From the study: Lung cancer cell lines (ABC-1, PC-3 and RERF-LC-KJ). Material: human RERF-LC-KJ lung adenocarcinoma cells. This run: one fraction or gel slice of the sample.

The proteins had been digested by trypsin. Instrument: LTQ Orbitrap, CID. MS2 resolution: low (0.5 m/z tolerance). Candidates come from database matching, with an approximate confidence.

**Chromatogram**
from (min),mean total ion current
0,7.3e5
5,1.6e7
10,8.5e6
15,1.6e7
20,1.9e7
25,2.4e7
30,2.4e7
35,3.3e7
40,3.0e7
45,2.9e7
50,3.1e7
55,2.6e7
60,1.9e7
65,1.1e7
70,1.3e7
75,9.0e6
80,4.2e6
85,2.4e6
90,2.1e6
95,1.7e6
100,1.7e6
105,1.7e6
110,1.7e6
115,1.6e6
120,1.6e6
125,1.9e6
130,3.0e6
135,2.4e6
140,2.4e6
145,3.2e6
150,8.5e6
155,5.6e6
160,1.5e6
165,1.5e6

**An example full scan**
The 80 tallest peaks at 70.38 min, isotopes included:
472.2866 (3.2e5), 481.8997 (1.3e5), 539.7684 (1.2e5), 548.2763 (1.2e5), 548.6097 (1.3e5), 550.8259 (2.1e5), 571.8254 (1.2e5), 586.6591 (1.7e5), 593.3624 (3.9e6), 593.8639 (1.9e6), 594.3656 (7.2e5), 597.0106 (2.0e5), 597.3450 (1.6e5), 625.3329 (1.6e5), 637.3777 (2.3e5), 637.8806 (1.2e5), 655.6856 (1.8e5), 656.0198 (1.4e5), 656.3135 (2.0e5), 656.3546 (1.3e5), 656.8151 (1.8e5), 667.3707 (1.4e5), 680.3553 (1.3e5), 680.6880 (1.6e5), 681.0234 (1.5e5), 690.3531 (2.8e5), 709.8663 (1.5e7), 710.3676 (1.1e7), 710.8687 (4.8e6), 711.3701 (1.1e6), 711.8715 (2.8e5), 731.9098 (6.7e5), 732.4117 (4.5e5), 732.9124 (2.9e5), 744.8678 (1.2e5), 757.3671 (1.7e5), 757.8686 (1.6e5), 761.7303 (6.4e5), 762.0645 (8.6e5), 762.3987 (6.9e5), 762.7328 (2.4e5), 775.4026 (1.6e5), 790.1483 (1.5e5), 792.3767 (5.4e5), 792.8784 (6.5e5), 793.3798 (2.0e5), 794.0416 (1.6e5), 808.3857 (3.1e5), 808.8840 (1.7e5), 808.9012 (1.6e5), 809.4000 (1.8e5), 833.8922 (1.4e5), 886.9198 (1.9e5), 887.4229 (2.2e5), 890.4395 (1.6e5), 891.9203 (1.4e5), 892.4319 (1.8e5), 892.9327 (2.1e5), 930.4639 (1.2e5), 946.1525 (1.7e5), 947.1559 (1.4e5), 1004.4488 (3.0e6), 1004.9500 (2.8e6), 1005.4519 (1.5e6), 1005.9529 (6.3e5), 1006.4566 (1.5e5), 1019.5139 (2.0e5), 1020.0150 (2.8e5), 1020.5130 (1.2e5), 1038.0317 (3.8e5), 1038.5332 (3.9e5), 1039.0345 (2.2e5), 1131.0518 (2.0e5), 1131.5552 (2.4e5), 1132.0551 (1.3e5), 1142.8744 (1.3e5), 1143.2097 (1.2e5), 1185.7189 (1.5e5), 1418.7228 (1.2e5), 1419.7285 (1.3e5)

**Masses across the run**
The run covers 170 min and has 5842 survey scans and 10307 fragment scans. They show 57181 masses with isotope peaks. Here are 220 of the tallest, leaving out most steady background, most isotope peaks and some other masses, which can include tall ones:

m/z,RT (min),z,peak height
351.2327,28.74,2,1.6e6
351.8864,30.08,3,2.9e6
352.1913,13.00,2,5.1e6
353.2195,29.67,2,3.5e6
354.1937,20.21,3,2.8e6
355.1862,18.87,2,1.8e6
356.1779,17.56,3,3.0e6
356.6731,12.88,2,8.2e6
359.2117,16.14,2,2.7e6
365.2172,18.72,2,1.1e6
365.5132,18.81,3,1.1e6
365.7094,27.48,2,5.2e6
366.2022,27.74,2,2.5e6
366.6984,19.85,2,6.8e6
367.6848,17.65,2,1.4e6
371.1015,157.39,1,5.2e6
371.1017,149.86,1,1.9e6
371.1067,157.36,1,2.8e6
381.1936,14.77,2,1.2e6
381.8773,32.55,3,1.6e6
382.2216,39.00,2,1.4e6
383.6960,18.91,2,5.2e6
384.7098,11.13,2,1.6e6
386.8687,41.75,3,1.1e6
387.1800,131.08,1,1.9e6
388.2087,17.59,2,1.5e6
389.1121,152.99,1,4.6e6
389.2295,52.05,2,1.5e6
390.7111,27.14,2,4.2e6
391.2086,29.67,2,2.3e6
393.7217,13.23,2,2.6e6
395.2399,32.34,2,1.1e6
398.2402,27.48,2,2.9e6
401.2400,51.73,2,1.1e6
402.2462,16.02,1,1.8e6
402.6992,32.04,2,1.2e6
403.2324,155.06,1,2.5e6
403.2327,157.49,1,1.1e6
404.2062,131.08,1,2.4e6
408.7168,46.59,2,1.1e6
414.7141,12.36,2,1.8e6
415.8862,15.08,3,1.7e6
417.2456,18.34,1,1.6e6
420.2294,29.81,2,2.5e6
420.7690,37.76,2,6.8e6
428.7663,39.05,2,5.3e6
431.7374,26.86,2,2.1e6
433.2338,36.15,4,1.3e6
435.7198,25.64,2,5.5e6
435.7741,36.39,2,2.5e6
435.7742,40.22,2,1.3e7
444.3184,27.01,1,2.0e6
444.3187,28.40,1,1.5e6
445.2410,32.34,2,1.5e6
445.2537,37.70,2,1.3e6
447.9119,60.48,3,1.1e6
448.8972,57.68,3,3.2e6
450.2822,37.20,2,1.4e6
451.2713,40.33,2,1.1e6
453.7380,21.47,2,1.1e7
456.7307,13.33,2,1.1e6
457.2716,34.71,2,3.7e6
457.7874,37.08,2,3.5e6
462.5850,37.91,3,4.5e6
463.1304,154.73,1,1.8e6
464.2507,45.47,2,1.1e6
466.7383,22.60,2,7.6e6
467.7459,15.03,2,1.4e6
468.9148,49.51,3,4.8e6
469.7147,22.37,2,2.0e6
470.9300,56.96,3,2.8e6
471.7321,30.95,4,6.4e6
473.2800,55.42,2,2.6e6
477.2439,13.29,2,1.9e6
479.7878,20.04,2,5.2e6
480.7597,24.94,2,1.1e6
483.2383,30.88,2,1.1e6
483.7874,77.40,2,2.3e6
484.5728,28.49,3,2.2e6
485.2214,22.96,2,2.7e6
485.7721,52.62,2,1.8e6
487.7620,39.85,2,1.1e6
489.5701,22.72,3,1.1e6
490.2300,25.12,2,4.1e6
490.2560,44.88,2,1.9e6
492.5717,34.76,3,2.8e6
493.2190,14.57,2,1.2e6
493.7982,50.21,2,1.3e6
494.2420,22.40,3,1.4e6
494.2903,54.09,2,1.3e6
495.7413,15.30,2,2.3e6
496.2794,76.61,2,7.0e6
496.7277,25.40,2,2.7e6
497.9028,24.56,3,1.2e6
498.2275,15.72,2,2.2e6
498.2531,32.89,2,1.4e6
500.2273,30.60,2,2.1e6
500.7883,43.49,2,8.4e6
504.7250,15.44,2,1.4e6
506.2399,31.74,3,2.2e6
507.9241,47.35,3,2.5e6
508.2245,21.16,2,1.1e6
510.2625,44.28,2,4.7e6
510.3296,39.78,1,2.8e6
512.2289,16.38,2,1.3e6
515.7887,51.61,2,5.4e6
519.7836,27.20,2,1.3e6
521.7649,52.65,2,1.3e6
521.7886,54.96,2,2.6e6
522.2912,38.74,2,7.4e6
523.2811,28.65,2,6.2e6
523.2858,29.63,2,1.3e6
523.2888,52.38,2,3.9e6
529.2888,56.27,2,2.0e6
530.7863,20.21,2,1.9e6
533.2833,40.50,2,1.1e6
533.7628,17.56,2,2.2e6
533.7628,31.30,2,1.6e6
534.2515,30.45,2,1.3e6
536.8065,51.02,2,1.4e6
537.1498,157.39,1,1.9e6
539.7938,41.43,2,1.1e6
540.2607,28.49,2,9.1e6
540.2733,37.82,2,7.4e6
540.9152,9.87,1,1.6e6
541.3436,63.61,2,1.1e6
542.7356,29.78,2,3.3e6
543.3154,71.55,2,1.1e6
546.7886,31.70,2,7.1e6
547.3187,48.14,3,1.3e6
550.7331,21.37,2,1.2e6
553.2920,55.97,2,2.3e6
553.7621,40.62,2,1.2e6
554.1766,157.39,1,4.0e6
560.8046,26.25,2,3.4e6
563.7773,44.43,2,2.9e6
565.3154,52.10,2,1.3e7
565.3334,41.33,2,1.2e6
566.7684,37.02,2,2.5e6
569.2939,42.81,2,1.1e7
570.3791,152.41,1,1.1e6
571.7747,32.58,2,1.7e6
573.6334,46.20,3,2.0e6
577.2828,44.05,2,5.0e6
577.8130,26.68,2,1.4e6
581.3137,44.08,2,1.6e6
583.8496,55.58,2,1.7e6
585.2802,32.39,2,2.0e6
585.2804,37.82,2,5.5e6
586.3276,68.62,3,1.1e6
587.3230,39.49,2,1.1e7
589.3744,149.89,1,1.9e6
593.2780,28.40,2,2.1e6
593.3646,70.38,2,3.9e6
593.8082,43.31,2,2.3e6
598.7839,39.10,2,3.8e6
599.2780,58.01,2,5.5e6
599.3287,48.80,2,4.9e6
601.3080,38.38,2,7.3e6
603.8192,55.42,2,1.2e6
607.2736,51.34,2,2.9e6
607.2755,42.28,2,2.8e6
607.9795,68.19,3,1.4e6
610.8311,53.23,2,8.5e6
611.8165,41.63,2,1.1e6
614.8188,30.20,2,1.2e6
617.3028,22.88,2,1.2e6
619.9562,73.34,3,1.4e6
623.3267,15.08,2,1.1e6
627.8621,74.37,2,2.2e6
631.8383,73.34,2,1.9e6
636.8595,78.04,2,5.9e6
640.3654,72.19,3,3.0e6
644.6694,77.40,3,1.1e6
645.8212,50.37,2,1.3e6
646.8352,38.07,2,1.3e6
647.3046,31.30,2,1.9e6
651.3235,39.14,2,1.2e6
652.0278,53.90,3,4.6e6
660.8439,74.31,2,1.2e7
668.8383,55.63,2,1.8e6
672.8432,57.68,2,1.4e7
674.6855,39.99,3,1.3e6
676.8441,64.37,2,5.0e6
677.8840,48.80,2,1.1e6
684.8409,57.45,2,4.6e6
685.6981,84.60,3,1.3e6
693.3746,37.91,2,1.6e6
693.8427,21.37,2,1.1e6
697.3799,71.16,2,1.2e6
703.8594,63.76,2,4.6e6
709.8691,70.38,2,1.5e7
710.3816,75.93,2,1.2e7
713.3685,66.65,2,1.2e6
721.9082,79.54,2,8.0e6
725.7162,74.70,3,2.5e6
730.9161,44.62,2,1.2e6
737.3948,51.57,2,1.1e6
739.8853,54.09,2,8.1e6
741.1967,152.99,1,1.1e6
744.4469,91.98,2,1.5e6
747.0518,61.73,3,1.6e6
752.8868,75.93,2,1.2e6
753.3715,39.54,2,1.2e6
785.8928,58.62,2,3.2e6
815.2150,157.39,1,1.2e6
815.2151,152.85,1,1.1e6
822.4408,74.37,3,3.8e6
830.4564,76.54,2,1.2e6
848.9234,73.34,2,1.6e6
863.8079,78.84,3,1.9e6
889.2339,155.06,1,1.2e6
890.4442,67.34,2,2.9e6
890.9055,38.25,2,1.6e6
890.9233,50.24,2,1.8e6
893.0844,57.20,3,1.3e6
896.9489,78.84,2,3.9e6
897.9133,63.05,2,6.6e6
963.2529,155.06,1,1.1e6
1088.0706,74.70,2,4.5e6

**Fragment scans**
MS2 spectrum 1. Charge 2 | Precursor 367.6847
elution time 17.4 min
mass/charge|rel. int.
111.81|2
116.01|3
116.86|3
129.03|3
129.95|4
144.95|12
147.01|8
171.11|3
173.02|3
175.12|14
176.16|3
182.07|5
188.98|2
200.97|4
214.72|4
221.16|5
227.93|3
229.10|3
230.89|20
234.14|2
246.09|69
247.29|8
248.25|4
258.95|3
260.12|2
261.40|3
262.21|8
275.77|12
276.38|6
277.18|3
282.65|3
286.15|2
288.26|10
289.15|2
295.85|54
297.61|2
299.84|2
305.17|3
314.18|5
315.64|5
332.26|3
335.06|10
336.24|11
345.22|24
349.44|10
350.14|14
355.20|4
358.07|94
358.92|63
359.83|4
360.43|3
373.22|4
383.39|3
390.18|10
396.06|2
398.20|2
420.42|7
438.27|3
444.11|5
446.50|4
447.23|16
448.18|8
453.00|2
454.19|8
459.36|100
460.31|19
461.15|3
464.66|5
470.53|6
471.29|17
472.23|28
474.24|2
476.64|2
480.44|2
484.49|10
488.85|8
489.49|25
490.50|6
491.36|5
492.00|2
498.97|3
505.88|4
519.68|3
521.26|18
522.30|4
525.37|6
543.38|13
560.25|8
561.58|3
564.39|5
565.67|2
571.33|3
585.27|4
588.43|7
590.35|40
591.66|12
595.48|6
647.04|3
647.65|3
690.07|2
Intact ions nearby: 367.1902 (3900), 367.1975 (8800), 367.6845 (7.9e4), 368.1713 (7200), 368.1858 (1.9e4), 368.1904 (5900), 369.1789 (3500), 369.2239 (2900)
Peak assignments:
| m/z | ion |
|---|---|
| 175.12 | y1+ +R |
| 246.09 | y2+ +A |
| 345.22 | y3+ +V |
| 459.36 | y4+ +N |
| 590.35 | y5+ +M |
| 295.85 | y5++ |
| 144.95 | b2+ +SG |
| 390.18 | b4+ +MN |
| 560.25 | b6+ +VA |
| 471.29 | b5-H2O+ |
| 472.23 | b5-NH3+ |
| 460.31 | y4+ isotope |
Rank 1: SGMNVAR
Confidence: 99%

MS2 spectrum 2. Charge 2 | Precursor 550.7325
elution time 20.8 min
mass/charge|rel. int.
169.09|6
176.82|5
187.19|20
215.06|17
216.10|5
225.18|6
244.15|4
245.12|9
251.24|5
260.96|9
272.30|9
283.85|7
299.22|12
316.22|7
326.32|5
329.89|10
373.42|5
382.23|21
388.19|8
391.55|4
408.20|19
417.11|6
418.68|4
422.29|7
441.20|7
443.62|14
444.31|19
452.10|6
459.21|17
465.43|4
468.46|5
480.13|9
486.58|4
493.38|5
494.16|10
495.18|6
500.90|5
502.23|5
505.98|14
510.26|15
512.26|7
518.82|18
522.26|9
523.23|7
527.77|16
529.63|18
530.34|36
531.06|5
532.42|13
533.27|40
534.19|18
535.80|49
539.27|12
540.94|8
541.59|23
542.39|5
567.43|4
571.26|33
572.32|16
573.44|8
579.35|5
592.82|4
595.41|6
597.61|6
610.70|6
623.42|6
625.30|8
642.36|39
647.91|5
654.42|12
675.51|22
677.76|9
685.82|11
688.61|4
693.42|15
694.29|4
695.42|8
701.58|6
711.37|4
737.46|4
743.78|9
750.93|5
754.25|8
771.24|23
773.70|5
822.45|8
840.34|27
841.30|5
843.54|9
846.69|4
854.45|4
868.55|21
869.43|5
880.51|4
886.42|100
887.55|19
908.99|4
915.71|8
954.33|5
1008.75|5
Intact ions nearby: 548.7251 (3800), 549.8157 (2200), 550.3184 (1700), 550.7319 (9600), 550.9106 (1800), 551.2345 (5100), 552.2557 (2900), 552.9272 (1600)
Peak assignments:
| m/z | ion |
|---|---|
| 408.20 | y3+ +M(+15.99)NK |
| 571.26 | y4+ +Y |
| 642.36 | y5+ +A |
| 771.24 | y6+ +E |
| 886.42 | y7+ +D |
| 215.06 | b2+ +DV |
| 459.21 | b4+ +DE |
| 530.34 | b5+ +A |
| 693.42 | b6+ +Y |
| 840.34 | b7+ +M(+15.99) |
| 954.33 | b8+ +N |
| 244.15 | y2-NH3+ |
| 625.30 | y5-NH3+ |
| 441.20 | b4-H2O+ |
| 512.26 | b5-H2O+ |
| 187.19 | a2+ |
| 502.23 | a5+ |
| 572.32 | y4+ isotope |
| 694.29 | b6+ isotope |
| 841.30 | b7+ isotope |
| 887.55 | y7+ isotope |
Rank 1: DVDEAYM(+15.99)NK
Confidence: 99%

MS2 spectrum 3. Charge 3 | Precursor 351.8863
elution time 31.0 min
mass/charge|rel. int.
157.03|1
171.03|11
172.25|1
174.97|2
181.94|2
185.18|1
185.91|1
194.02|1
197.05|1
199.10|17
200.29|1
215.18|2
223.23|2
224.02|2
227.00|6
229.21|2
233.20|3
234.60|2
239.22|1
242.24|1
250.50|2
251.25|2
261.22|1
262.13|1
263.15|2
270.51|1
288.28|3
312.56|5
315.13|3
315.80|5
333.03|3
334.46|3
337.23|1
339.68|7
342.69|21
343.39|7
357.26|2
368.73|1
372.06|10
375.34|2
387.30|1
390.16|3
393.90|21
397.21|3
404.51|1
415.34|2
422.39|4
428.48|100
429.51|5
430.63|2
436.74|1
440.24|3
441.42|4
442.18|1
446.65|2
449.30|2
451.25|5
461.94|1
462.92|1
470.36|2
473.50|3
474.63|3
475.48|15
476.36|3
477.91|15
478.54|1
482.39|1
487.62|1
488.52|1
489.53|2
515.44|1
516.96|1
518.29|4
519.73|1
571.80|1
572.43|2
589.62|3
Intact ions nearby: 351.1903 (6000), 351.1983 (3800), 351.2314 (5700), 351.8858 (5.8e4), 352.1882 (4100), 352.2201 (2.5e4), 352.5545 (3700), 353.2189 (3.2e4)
Peak assignments:
| m/z | ion |
|---|---|
| 372.06 | y7++ |
| 428.48 | y8++ +L |
| 477.91 | y9++ +V |
| 199.10 | b2+ +VV |
| 171.03 | a2+ |
Rank 1: VVLIGGKPDR
Confidence: 99%

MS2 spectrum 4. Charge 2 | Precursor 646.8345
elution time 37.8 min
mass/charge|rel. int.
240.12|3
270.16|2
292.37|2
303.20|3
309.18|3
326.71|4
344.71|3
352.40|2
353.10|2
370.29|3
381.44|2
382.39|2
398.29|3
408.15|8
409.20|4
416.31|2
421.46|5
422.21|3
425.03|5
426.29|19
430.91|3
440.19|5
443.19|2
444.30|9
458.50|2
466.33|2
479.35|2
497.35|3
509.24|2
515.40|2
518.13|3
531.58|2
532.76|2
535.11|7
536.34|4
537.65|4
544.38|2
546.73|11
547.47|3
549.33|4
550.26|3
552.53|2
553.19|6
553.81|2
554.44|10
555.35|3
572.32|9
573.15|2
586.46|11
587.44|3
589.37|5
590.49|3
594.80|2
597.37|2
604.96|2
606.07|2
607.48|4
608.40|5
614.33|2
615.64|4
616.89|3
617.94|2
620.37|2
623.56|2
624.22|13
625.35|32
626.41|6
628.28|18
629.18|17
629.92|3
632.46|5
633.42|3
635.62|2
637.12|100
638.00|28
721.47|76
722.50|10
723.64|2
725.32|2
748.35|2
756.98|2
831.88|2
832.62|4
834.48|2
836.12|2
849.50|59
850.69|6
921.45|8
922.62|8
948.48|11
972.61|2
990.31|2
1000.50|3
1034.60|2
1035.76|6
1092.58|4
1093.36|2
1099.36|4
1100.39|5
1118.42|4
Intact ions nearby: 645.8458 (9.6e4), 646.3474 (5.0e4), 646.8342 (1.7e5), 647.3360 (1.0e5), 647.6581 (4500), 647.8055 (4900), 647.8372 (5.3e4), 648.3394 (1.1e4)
Peak assignments:
| m/z | ion |
|---|---|
| 303.20 | y3+ +GAR |
| 466.33 | y4+ +Y |
| 553.19 | y5+ +S |
| 721.47 | y7+ +AP |
| 849.50 | y8+ +Q |
| 948.48 | y9+ +V |
| 1092.58 | y11+ +GS |
| 546.73 | y11++ |
| 444.30 | b5+ |
| 572.32 | b6+ +Q |
| 240.12 | b3-H2O+ |
| 426.29 | b5-H2O+ |
| 554.44 | b6-H2O+ |
| 625.35 | b7-H2O+ |
| 573.15 | b6+ isotope |
| 850.69 | y8+ isotope |
Rank 1: SLGSVQAPSYGAR
Confidence: 99%

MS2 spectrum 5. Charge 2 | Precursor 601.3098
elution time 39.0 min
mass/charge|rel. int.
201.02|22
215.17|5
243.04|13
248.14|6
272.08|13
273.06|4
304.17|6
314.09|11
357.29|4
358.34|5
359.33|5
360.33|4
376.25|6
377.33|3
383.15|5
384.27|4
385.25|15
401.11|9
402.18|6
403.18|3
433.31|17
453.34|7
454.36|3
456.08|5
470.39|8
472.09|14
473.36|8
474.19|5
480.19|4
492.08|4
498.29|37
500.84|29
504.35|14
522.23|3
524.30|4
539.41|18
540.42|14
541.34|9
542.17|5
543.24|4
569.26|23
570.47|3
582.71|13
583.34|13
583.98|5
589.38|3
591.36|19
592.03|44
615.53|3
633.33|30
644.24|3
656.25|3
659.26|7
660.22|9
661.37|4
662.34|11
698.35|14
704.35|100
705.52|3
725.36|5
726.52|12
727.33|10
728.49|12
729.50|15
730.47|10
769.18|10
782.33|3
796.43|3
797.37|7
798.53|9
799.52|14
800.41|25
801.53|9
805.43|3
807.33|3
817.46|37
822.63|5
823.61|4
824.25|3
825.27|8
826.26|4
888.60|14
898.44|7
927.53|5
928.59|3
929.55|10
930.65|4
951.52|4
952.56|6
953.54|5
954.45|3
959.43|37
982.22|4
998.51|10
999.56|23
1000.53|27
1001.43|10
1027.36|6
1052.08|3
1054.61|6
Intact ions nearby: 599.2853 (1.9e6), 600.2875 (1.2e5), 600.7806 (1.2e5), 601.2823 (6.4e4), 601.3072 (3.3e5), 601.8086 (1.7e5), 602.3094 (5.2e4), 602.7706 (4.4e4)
Peak assignments:
| m/z | ion |
|---|---|
| 304.17 | y2+ +ER |
| 433.31 | y3+ +E |
| 504.35 | y4+ +A |
| 633.33 | y5+ +E |
| 704.35 | y6+ +A |
| 817.46 | y7+ +I |
| 888.60 | y8+ +A |
| 959.43 | y9+ +A |
| 243.04 | b2+ +LE |
| 314.09 | b3+ +A |
| 385.25 | b4+ +A |
| 498.29 | b5+ +I |
| 569.26 | b6+ +A |
| 698.35 | b7+ +E |
| 898.44 | b9+ +AE |
| 799.52 | y7-H2O+ |
| 800.41 | y7-NH3+ |
| 215.17 | a2+ |
| 357.29 | a4+ |
| 592.03 | prec-H2O++ |
| 705.52 | y6+ isotope |
| 801.53 | y7-NH3+ isotope |
Rank 1: LEAAIAEAEER
Confidence: 99%

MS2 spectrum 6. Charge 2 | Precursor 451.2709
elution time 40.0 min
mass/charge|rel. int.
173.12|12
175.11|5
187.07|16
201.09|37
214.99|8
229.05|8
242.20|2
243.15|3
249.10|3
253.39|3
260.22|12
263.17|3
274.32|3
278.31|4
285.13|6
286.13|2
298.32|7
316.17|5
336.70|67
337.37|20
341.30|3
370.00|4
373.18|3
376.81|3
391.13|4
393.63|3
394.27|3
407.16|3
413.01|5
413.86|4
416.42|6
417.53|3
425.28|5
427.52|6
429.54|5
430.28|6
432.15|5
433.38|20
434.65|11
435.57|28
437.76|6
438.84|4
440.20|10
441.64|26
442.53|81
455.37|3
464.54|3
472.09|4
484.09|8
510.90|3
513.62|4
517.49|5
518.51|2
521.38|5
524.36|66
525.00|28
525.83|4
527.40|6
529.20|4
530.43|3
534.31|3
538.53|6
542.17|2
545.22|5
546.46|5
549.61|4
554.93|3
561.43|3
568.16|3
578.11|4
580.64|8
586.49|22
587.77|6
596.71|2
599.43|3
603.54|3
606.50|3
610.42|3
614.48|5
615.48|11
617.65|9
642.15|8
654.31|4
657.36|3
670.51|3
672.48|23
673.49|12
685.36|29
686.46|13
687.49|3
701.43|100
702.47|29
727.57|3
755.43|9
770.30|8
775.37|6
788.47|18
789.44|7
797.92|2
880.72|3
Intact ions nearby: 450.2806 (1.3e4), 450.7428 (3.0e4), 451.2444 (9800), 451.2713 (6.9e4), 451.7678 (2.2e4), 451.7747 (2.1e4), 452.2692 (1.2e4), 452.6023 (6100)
Peak assignments:
| m/z | ion |
|---|---|
| 260.22 | y2+ +LK |
| 430.28 | y4+ +AV |
| 586.49 | y6+ +GV |
| 701.43 | y7+ +D |
| 788.47 | y8+ +S |
| 201.09 | b2+ +LS |
| 316.17 | b3+ +D |
| 373.18 | b4+ +G |
| 755.43 | b8+ |
| 242.20 | y2-H2O+ |
| 243.15 | y2-NH3+ |
| 341.30 | y3-H2O+ |
| 173.12 | a2+ |
| 442.53 | prec-H2O++ |
| 702.47 | y7+ isotope |
| 789.44 | y8+ isotope |
Rank 1: LSDGVAVLK
Confidence: 99%

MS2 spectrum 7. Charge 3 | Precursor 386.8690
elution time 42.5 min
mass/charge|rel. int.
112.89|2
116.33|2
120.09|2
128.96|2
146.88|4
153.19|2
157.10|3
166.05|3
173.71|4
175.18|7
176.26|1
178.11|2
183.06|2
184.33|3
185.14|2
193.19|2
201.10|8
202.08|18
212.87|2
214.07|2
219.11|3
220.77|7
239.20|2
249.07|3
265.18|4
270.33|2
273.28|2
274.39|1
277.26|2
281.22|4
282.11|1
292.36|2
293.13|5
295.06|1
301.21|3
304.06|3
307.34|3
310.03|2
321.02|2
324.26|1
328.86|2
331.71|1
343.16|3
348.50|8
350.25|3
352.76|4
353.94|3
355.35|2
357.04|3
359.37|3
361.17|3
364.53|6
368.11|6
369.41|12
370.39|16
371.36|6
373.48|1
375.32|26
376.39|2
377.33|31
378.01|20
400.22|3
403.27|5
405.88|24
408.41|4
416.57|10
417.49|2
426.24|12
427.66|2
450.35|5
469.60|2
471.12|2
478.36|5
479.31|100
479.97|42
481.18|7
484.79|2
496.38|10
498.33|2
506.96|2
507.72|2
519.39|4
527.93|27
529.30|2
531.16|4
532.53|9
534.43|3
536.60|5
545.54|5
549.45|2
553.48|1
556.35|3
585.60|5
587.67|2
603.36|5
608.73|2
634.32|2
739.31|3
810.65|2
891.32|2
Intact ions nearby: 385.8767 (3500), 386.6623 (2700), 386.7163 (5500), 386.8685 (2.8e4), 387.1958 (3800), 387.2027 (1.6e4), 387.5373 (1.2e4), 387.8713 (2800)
Peak assignments:
| m/z | ion |
|---|---|
| 355.35 | y3+ +AHK |
| 426.24 | y4+ +A |
| 270.33 | y5++ +L |
| 739.31 | y7+ +EA |
| 370.39 | y7++ |
| 405.88 | y8++ +A |
| 479.31 | y9++ +F |
| 202.08 | b2+ +SN |
Rank 1: SNFAEALAAHK
Confidence: 99%

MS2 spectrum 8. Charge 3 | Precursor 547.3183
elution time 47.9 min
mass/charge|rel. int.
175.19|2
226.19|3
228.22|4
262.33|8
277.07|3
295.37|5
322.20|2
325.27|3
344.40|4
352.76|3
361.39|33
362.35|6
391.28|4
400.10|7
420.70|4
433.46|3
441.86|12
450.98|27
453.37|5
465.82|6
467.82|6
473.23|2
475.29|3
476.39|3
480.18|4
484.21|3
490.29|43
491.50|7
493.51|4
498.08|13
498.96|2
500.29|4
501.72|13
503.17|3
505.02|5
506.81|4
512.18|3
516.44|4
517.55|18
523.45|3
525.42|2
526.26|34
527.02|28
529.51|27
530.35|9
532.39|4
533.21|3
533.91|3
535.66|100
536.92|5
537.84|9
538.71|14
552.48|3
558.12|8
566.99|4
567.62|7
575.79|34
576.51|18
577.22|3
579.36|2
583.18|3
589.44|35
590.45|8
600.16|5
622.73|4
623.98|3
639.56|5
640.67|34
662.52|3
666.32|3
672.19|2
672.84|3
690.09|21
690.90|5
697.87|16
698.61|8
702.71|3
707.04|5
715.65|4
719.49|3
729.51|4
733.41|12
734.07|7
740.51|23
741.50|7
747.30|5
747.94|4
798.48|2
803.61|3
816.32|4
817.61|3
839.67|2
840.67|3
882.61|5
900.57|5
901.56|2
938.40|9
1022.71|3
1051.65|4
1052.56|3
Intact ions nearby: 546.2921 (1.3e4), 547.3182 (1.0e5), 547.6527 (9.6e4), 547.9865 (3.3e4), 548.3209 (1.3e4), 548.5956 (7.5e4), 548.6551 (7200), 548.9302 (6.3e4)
Peak assignments:
| m/z | ion |
|---|---|
| 175.19 | y1+ +R |
| 361.39 | y3+ +VS |
| 490.29 | y4+ +E |
| 589.44 | y5+ +V |
| 803.61 | y7+ +TL |
| 900.57 | y8+ +P |
| 450.98 | y8++ |
| 501.72 | y9++ +T |
| 228.22 | b2+ +KV |
| 325.27 | b3+ +P |
| 453.37 | b4+ +Q |
| 552.48 | b5+ +V |
| 740.51 | b7+ +ST |
| 1051.65 | b10+ +PTL |
| 526.26 | b10++ |
| 575.79 | b11++ +V |
| 640.67 | b12++ +E |
| 690.09 | b13++ +V |
| 733.41 | b14++ +S |
| 441.86 | y8-H2O++ |
| 697.87 | y13-H2O++ |
| 517.55 | b10-H2O++ |
| 362.35 | y3+ isotope |
| 590.45 | y5+ isotope |
| 741.50 | b7+ isotope |
| 901.56 | y8+ isotope |
| 1052.56 | b10+ isotope |
Rank 1: KVPQVSTPTLVEVSR
Confidence: 99%

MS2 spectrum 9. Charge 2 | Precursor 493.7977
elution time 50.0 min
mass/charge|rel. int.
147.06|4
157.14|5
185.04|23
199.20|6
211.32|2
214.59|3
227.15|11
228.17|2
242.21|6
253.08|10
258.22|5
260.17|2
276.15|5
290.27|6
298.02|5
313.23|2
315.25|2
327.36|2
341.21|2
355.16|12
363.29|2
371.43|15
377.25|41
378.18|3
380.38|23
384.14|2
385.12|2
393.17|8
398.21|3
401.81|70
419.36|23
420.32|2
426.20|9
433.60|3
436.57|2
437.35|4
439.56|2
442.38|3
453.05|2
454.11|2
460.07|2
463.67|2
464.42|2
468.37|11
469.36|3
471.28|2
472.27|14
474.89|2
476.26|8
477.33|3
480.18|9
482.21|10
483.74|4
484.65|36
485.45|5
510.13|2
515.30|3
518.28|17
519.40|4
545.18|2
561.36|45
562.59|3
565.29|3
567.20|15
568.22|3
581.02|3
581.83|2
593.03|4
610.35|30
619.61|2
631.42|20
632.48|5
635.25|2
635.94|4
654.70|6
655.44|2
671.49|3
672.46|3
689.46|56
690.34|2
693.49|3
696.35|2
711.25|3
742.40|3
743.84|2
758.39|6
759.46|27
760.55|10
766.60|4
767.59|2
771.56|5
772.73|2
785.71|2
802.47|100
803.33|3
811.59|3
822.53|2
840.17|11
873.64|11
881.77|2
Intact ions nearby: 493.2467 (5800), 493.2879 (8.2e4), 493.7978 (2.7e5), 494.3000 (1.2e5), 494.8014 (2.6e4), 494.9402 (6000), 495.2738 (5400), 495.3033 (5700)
Peak assignments:
| m/z | ion |
|---|---|
| 147.06 | y1+ +K |
| 276.15 | y2+ +E |
| 377.25 | y3+ +T |
| 561.36 | y5+ +AL |
| 689.46 | y6+ +Q |
| 802.47 | y7+ +L |
| 401.81 | y7++ |
| 873.64 | y8+ +A |
| 185.04 | b2+ +LA |
| 426.20 | b4+ +LQ |
| 610.35 | b6+ +AL |
| 472.27 | y4-H2O+ |
| 480.18 | b5-NH3+ |
| 693.49 | b7-H2O+ |
| 822.53 | b8-H2O+ |
| 157.14 | a2+ |
| 484.65 | prec-H2O++ |
| 378.18 | y3+ isotope |
| 690.34 | y6+ isotope |
| 803.33 | y7+ isotope |
Rank 1: LALQALTEK
Confidence: 99%

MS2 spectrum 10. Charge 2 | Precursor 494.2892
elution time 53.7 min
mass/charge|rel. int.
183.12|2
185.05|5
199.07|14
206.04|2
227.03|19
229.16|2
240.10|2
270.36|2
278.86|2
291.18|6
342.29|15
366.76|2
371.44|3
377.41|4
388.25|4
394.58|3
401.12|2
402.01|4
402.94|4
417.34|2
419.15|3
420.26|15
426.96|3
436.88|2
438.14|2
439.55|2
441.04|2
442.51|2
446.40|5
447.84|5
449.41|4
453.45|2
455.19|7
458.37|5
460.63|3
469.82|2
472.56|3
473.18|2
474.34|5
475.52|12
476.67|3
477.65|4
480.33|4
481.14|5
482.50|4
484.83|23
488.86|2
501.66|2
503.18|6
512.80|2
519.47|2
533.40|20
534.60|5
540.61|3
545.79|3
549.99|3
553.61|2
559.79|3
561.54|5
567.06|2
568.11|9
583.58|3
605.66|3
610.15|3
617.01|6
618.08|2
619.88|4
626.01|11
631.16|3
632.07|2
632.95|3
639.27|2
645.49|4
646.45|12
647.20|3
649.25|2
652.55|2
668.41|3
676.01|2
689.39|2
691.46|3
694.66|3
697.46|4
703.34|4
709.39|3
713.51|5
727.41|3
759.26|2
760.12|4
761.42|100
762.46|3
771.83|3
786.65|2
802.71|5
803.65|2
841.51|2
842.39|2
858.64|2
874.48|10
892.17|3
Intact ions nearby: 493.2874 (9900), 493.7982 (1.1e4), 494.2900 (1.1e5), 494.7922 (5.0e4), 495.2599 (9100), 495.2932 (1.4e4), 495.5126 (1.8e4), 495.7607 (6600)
Peak assignments:
| m/z | ion |
|---|---|
| 291.18 | y3+ +SGK |
| 420.26 | y4+ +E |
| 533.40 | y5+ +I |
| 646.45 | y6+ +L |
| 761.42 | y7+ +D |
| 874.48 | y8+ +L |
| 227.03 | b2+ +IL |
| 342.29 | b3+ +D |
| 697.46 | b6+ +LIE |
| 199.07 | a2+ |
| 534.60 | y5+ isotope |
| 762.46 | y7+ isotope |
Rank 1: ILDLIESGK
Confidence: 99%

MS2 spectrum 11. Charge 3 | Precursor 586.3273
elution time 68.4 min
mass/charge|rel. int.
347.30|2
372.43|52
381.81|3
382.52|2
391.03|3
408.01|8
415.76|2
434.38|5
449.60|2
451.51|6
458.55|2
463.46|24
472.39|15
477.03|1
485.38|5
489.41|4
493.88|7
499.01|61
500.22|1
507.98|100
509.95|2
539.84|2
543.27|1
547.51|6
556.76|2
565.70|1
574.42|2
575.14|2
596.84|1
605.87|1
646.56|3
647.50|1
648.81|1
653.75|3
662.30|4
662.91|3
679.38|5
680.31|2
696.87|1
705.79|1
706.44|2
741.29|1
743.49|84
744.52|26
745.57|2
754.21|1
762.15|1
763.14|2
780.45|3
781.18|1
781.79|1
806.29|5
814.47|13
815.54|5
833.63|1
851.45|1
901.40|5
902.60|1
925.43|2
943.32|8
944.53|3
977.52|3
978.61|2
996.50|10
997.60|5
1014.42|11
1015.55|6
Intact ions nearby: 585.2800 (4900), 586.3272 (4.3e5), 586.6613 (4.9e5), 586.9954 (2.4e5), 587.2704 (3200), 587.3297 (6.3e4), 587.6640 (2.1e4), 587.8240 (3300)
Peak assignments:
| m/z | ion |
|---|---|
| 434.38 | y4+ |
| 646.56 | y6+ +VI |
| 743.49 | y7+ +P |
| 372.43 | y7++ |
| 814.47 | y8+ +A |
| 408.01 | y8++ |
| 977.52 | y9+ +Y |
| 489.41 | y9++ |
| 539.84 | y10++ +T |
| 679.38 | b6+ |
| 780.45 | b7+ +T |
| 472.39 | b8++ +Y |
| 1014.42 | b9+ +A |
| 507.98 | b9++ |
| 463.46 | b8-H2O++ |
| 996.50 | b9-H2O+ |
| 499.01 | b9-H2O++ |
| 647.50 | y6+ isotope |
| 744.52 | y7+ isotope |
| 815.54 | y8+ isotope |
| 978.61 | y9+ isotope |
| 997.60 | b9-H2O+ isotope |
| 1015.55 | b9+ isotope |
Rank 1: IHFPLATYAPVISAEK
Confidence: 99%

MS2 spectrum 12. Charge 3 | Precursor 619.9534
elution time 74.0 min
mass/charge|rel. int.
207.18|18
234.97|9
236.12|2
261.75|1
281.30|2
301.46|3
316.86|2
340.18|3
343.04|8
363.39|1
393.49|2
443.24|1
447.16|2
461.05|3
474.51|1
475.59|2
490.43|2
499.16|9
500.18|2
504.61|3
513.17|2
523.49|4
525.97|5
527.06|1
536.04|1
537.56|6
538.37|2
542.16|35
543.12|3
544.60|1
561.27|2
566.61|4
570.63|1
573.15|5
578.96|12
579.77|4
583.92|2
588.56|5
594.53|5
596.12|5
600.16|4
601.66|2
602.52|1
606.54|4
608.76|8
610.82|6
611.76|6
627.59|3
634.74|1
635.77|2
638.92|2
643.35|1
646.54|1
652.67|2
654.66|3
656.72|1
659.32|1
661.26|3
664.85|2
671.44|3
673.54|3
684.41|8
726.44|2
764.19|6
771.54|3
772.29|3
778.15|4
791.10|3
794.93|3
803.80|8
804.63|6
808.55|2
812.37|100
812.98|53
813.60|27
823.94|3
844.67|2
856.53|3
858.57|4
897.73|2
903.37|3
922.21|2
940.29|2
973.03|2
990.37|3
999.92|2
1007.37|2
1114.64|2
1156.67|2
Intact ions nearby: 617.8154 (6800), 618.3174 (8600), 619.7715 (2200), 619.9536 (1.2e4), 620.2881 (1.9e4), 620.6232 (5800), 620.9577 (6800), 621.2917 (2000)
Peak assignments:
| m/z | ion |
|---|---|
| 684.41 | y6+ |
| 343.04 | y6++ |
| 771.54 | y7+ +S |
| 812.37 | y14++ |
| 542.16 | y14+++ |
| 234.97 | b2+ +SF |
| 856.53 | b15++ |
| 578.96 | b10-H2O++ |
| 207.18 | a2+ |
| 499.16 | y9-H2O++ or y9-NH3++ |
Rank 1: SFPLHFDENSFFAGDK
Confidence: 99%

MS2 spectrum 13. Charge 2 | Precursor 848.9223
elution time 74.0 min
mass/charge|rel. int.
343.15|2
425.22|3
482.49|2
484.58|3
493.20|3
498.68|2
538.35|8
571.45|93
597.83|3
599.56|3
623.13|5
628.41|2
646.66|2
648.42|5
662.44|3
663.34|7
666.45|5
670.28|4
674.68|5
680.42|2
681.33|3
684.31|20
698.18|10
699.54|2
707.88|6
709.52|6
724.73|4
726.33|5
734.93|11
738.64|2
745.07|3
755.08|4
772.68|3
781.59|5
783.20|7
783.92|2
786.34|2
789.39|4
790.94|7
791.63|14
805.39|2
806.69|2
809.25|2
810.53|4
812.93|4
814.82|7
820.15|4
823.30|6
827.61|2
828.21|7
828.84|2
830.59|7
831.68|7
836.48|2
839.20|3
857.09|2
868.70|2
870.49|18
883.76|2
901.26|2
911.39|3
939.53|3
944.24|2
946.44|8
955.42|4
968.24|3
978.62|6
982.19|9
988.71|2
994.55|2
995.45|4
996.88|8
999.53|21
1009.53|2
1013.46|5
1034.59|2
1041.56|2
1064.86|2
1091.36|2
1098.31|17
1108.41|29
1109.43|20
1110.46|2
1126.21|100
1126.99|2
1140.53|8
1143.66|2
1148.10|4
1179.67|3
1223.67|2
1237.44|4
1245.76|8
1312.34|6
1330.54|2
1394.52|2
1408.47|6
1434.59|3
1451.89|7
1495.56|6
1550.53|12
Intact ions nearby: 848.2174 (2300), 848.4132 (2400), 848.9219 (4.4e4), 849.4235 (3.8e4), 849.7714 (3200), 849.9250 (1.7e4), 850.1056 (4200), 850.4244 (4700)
Peak assignments:
| m/z | ion |
|---|---|
| 571.45 | y5+ |
| 684.31 | y6+ +I |
| 870.49 | y7+ +W |
| 999.53 | y8+ +E |
| 1098.31 | y9+ +V |
| 1245.76 | y10+ +F |
| 791.63 | y13++ +SSY |
| 698.18 | b6+ |
| 1013.46 | b8+ +EW |
| 1126.21 | b9+ +I |
| 1550.53 | b13+ |
| 666.45 | y6-H2O+ |
| 681.33 | b6-NH3+ |
| 809.25 | b7-H2O+ |
| 995.45 | b8-H2O+ |
| 1108.41 | b9-H2O+ |
| 1434.59 | b12-NH3+ |
| 670.28 | a6+ |
Rank 1: NSSYFVEWIPNNVK
Confidence: 99%

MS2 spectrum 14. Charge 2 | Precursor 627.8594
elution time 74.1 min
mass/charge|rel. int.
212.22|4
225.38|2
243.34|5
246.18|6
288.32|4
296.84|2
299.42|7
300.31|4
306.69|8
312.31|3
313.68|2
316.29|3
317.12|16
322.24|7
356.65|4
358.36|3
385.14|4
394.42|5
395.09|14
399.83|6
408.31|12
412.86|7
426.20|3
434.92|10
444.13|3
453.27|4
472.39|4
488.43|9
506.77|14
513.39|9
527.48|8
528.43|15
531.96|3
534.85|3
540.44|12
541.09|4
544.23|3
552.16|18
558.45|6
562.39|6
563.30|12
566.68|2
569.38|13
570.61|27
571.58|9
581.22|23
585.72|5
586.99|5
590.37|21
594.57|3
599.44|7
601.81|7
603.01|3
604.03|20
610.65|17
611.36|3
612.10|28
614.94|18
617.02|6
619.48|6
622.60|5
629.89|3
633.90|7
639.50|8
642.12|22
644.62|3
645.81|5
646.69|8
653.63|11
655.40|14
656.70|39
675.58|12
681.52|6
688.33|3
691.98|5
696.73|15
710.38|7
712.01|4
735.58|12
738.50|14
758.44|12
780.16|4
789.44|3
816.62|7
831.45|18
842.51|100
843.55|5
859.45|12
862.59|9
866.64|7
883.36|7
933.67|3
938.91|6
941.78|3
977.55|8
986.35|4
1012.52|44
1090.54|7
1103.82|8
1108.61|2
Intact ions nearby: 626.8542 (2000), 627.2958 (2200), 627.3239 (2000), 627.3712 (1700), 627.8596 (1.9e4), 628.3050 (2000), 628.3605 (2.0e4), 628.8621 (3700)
Peak assignments:
| m/z | ion |
|---|---|
| 246.18 | y2+ +VK |
| 317.12 | y3+ +A |
| 527.48 | y5+ +PL |
| 656.70 | y6+ +E |
| 842.51 | y7+ +W |
| 1012.52 | y9+ +GI |
| 506.77 | y9++ |
| 563.30 | y10++ +L |
| 599.44 | b5+ |
| 395.09 | b4-H2O+ |
| 581.22 | b5-H2O+ |
| 710.38 | b6-H2O+ |
| 1090.54 | b10-H2O+ |
| 385.14 | a4+ |
| 843.55 | y7+ isotope |
Rank 1: ELGIWEPLAVK
Confidence: 99%

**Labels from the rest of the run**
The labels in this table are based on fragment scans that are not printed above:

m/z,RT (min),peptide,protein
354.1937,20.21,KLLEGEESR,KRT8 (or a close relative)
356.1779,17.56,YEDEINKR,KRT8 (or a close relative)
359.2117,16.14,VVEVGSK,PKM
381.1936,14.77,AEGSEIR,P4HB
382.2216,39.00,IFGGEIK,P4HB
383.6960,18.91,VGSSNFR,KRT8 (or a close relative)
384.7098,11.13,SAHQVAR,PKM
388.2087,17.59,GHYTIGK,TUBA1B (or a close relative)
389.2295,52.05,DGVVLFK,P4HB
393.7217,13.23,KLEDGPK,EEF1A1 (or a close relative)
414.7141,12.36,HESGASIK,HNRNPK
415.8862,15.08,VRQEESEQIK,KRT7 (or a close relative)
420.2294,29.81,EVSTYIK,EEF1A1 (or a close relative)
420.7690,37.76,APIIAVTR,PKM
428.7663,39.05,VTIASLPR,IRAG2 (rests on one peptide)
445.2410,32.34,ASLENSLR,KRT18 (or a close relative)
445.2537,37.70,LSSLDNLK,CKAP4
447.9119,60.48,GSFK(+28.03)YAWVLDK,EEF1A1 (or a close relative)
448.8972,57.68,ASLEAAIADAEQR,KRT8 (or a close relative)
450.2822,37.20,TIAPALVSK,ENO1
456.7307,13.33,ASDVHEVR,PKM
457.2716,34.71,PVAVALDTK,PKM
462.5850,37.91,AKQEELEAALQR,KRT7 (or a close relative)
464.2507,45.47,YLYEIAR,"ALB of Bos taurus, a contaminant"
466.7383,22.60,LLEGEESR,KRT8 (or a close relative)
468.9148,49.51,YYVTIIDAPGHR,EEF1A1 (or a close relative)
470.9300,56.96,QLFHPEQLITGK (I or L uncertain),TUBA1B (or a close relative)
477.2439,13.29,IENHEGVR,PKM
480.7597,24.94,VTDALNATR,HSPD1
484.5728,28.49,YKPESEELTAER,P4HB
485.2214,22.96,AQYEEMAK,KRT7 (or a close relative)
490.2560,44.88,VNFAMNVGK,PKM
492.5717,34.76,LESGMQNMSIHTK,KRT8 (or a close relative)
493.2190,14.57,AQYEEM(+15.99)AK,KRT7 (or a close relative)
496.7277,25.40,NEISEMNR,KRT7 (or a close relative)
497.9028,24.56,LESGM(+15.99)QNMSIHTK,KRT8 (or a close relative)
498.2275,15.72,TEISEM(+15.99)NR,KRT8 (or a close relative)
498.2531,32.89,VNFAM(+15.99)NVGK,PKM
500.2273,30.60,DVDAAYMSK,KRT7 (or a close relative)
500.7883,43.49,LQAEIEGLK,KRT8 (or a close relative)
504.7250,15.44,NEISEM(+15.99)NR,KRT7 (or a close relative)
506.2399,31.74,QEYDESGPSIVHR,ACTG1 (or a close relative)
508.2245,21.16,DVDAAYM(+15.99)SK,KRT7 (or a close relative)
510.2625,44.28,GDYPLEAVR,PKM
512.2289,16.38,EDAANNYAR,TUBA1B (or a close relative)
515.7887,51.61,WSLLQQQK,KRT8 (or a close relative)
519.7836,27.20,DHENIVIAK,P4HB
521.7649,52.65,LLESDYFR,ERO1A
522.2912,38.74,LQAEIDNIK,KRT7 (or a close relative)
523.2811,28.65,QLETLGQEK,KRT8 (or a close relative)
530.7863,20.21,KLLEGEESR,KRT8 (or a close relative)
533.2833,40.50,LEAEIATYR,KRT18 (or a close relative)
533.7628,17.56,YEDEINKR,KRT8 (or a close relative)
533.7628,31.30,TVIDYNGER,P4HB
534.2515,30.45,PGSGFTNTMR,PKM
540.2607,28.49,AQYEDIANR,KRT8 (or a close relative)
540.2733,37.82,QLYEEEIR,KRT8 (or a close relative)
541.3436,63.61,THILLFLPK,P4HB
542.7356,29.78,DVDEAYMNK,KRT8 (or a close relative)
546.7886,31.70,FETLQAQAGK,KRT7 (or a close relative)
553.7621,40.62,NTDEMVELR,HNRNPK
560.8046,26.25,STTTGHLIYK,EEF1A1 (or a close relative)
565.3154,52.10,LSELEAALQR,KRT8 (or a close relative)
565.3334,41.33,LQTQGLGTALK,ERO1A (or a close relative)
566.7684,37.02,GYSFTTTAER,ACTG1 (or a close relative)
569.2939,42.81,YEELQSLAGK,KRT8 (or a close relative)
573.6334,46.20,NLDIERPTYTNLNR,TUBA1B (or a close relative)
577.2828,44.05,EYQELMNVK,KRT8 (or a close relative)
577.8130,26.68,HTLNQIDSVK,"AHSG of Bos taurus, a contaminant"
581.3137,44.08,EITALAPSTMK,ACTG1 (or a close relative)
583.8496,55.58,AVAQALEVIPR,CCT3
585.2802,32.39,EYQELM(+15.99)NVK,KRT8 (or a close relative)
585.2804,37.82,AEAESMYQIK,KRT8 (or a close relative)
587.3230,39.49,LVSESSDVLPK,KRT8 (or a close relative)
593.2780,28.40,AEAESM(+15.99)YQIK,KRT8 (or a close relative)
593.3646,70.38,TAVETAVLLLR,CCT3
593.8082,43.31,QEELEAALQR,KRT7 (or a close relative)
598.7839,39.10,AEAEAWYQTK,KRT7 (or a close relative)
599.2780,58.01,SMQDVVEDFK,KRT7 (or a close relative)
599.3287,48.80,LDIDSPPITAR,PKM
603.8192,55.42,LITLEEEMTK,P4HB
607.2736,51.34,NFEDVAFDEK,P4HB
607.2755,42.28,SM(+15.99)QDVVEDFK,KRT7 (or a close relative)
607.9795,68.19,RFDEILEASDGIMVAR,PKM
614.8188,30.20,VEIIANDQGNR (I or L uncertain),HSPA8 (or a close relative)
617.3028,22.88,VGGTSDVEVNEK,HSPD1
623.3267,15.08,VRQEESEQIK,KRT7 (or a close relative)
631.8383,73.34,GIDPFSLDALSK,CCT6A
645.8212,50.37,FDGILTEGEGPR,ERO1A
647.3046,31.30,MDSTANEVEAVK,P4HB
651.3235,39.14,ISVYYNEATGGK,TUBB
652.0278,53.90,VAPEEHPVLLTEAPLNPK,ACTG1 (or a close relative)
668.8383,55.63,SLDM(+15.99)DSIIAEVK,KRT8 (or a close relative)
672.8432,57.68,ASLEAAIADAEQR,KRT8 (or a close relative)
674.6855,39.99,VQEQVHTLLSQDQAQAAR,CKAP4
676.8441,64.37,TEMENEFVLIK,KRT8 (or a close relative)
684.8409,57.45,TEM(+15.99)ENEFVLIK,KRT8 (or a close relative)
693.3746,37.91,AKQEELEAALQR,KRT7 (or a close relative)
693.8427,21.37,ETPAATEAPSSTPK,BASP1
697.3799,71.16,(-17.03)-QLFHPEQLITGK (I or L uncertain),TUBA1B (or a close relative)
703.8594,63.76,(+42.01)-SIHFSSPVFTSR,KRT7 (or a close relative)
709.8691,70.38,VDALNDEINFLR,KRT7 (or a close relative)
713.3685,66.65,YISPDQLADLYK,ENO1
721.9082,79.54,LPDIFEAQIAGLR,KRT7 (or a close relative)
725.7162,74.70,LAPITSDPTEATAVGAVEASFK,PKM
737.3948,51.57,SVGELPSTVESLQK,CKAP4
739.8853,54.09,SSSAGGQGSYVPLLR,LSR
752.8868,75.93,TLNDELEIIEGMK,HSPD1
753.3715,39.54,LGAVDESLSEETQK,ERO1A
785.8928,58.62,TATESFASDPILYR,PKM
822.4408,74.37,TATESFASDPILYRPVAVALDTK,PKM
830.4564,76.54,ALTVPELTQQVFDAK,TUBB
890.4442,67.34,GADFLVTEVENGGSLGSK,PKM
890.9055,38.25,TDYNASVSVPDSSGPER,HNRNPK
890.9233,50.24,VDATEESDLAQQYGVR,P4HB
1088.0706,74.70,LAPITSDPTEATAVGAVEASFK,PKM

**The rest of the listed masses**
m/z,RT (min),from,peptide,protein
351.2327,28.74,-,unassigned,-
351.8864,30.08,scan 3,VVLIGGKPDR,HNRNPK
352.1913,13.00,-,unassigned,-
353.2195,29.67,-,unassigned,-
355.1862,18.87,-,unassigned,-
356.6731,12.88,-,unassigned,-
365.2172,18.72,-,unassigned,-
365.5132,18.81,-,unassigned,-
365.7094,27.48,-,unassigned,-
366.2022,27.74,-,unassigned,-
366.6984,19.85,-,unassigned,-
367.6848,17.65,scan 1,SGMNVAR,PKM
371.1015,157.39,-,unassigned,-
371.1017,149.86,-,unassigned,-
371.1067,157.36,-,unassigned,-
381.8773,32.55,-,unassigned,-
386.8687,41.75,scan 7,SNFAEALAAHK,P4HB
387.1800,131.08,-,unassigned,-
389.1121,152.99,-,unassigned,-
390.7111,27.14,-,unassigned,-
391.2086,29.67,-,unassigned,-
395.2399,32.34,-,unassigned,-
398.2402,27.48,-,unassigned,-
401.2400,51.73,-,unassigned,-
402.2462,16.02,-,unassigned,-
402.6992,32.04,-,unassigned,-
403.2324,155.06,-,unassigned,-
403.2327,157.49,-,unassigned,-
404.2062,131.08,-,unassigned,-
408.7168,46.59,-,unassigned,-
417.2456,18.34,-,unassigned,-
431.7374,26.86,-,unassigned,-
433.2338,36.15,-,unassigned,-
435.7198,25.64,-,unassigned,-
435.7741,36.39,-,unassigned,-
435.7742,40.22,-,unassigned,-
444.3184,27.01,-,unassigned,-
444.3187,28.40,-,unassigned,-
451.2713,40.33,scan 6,LSDGVAVLK,HSPD1
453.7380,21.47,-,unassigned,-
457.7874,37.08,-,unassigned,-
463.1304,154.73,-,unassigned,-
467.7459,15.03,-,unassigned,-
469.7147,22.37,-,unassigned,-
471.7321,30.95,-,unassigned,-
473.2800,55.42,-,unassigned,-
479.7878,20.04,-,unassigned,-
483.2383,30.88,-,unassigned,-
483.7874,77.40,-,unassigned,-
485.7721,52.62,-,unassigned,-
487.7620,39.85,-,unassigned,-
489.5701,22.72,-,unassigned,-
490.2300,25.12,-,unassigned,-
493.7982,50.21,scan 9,LALQALTEK,CKAP4
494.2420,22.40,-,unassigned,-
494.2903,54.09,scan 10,ILDLIESGK,ALDH1A1
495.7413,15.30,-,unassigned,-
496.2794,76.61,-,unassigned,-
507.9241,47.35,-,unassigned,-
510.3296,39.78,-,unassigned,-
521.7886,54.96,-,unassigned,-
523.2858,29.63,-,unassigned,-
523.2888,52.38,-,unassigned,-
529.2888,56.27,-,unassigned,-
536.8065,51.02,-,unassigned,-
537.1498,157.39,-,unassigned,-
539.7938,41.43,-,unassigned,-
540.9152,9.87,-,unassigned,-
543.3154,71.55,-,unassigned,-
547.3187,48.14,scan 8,KVPQVSTPTLVEVSR,"ALB of Bos taurus, a contaminant"
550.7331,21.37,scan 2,DVDEAYM(+15.99)NK,KRT8 (or a close relative)
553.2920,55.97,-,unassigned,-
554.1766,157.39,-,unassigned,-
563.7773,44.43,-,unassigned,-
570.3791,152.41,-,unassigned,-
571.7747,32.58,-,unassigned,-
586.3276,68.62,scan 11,IHFPLATYAPVISAEK,TUBA1B (or a close relative)
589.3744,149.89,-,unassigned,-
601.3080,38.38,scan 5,LEAAIAEAEER,KRT7 (or a close relative)
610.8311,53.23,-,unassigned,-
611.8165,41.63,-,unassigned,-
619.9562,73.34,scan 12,SFPLHFDENSFFAGDK,ERO1A
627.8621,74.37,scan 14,ELGIWEPLAVK,CCT3
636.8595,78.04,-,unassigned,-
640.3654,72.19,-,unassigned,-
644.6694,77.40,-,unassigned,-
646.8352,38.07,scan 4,SLGSVQAPSYGAR,KRT18 (or a close relative)
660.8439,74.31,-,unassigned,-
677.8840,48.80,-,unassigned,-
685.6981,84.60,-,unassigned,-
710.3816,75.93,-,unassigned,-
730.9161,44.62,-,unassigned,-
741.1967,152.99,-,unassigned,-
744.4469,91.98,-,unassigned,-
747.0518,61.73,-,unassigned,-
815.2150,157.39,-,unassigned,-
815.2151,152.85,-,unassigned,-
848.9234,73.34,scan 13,NSSYFVEWIPNNVK,TUBB (or a close relative)
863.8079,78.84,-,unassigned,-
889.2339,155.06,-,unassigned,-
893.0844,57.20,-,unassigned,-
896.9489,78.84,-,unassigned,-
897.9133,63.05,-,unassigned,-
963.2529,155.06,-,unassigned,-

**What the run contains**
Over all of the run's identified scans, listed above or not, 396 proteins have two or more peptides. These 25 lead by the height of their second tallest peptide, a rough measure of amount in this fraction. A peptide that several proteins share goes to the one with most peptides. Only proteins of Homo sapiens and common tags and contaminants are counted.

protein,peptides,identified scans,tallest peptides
"Keratin, type II cytoskeletal 8 (KRT8, P05787)",49,190,1.4e7 1.3e7 1.3e7
"Keratin, type II cytoskeletal 7 (KRT7, P08729)",27,106,1.5e7 8.0e6 7.7e6
"Pyruvate kinase PKM (PKM, P14618)",40,81,6.8e6 6.5e6 4.9e6
"Elongation factor 1-alpha 1 (EEF1A1, P68104) (or a close relative)",19,36,5.9e6 5.7e6 4.8e6
"Heterogeneous nuclear ribonucleoprotein K (HNRNPK, P61978)",18,45,3.0e6 2.9e6 2.5e6
"Tubulin alpha-1B chain (TUBA1B, P68363) (or a close relative)",22,49,3.0e6 2.8e6 2.6e6
"Actin, cytoplasmic 2 (ACTG1, P63261)",16,39,4.6e6 2.8e6 2.5e6
"Protein disulfide-isomerase (P4HB, P07237)",31,55,2.9e6 2.7e6 2.2e6
"T-complex protein 1 subunit gamma (CCT3, P49368)",26,42,3.9e6 2.2e6 1.7e6
"Albumin (ALB, P02769, Bos taurus), a common contaminant",24,36,1.9e6 1.8e6 1.3e6
"Tubulin beta chain (TUBB, P07437)",25,53,1.6e6 1.4e6 1.2e6
"Cytoskeleton-associated protein 4 (CKAP4, Q07065)",28,45,1.3e6 1.3e6 1.3e6
"Keratin, type I cytoskeletal 18 (KRT18, P05783)",18,30,1.5e6 1.3e6 1.1e6
"ERO1-like protein alpha (ERO1A, Q96HE7)",17,23,1.4e6 1.3e6 1.3e6
"Heat shock cognate 71 kDa protein (HSPA8, P11142)",25,45,1.8e6 1.2e6 1.0e6
"60 kDa heat shock protein, mitochondrial (HSPD1, P10809)",25,42,1.2e6 1.2e6 1.1e6
"Alpha-enolase (ENO1, P06733)",17,27,1.4e6 1.2e6 9.0e5
"Trypsin (P00761, Sus scrofa), a common contaminant",6,14,8.8e6 1.2e6 6.5e5
"T-complex protein 1 subunit zeta (CCT6A, P40227)",15,19,1.9e6 1.0e6 7.7e5
"T-complex protein 1 subunit theta (CCT8, P50990)",26,40,1.1e6 9.4e5 7.3e5
"Aldehyde dehydrogenase 1A1 (ALDH1A1, P00352)",15,28,1.3e6 9.0e5 8.1e5
"T-complex protein 1 subunit epsilon (CCT5, P48643)",24,33,9.8e5 8.9e5 6.4e5
"T-complex protein 1 subunit alpha (TCP1, P17987)",15,23,9.7e5 8.7e5 7.9e5
"Brain acid soluble protein 1 (BASP1, P80723)",15,22,1.1e6 8.5e5 7.6e5
"Alpha-2-HS-glycoprotein (AHSG, P12763, Bos taurus), a common contaminant",10,18,1.4e6 8.5e5 7.1e5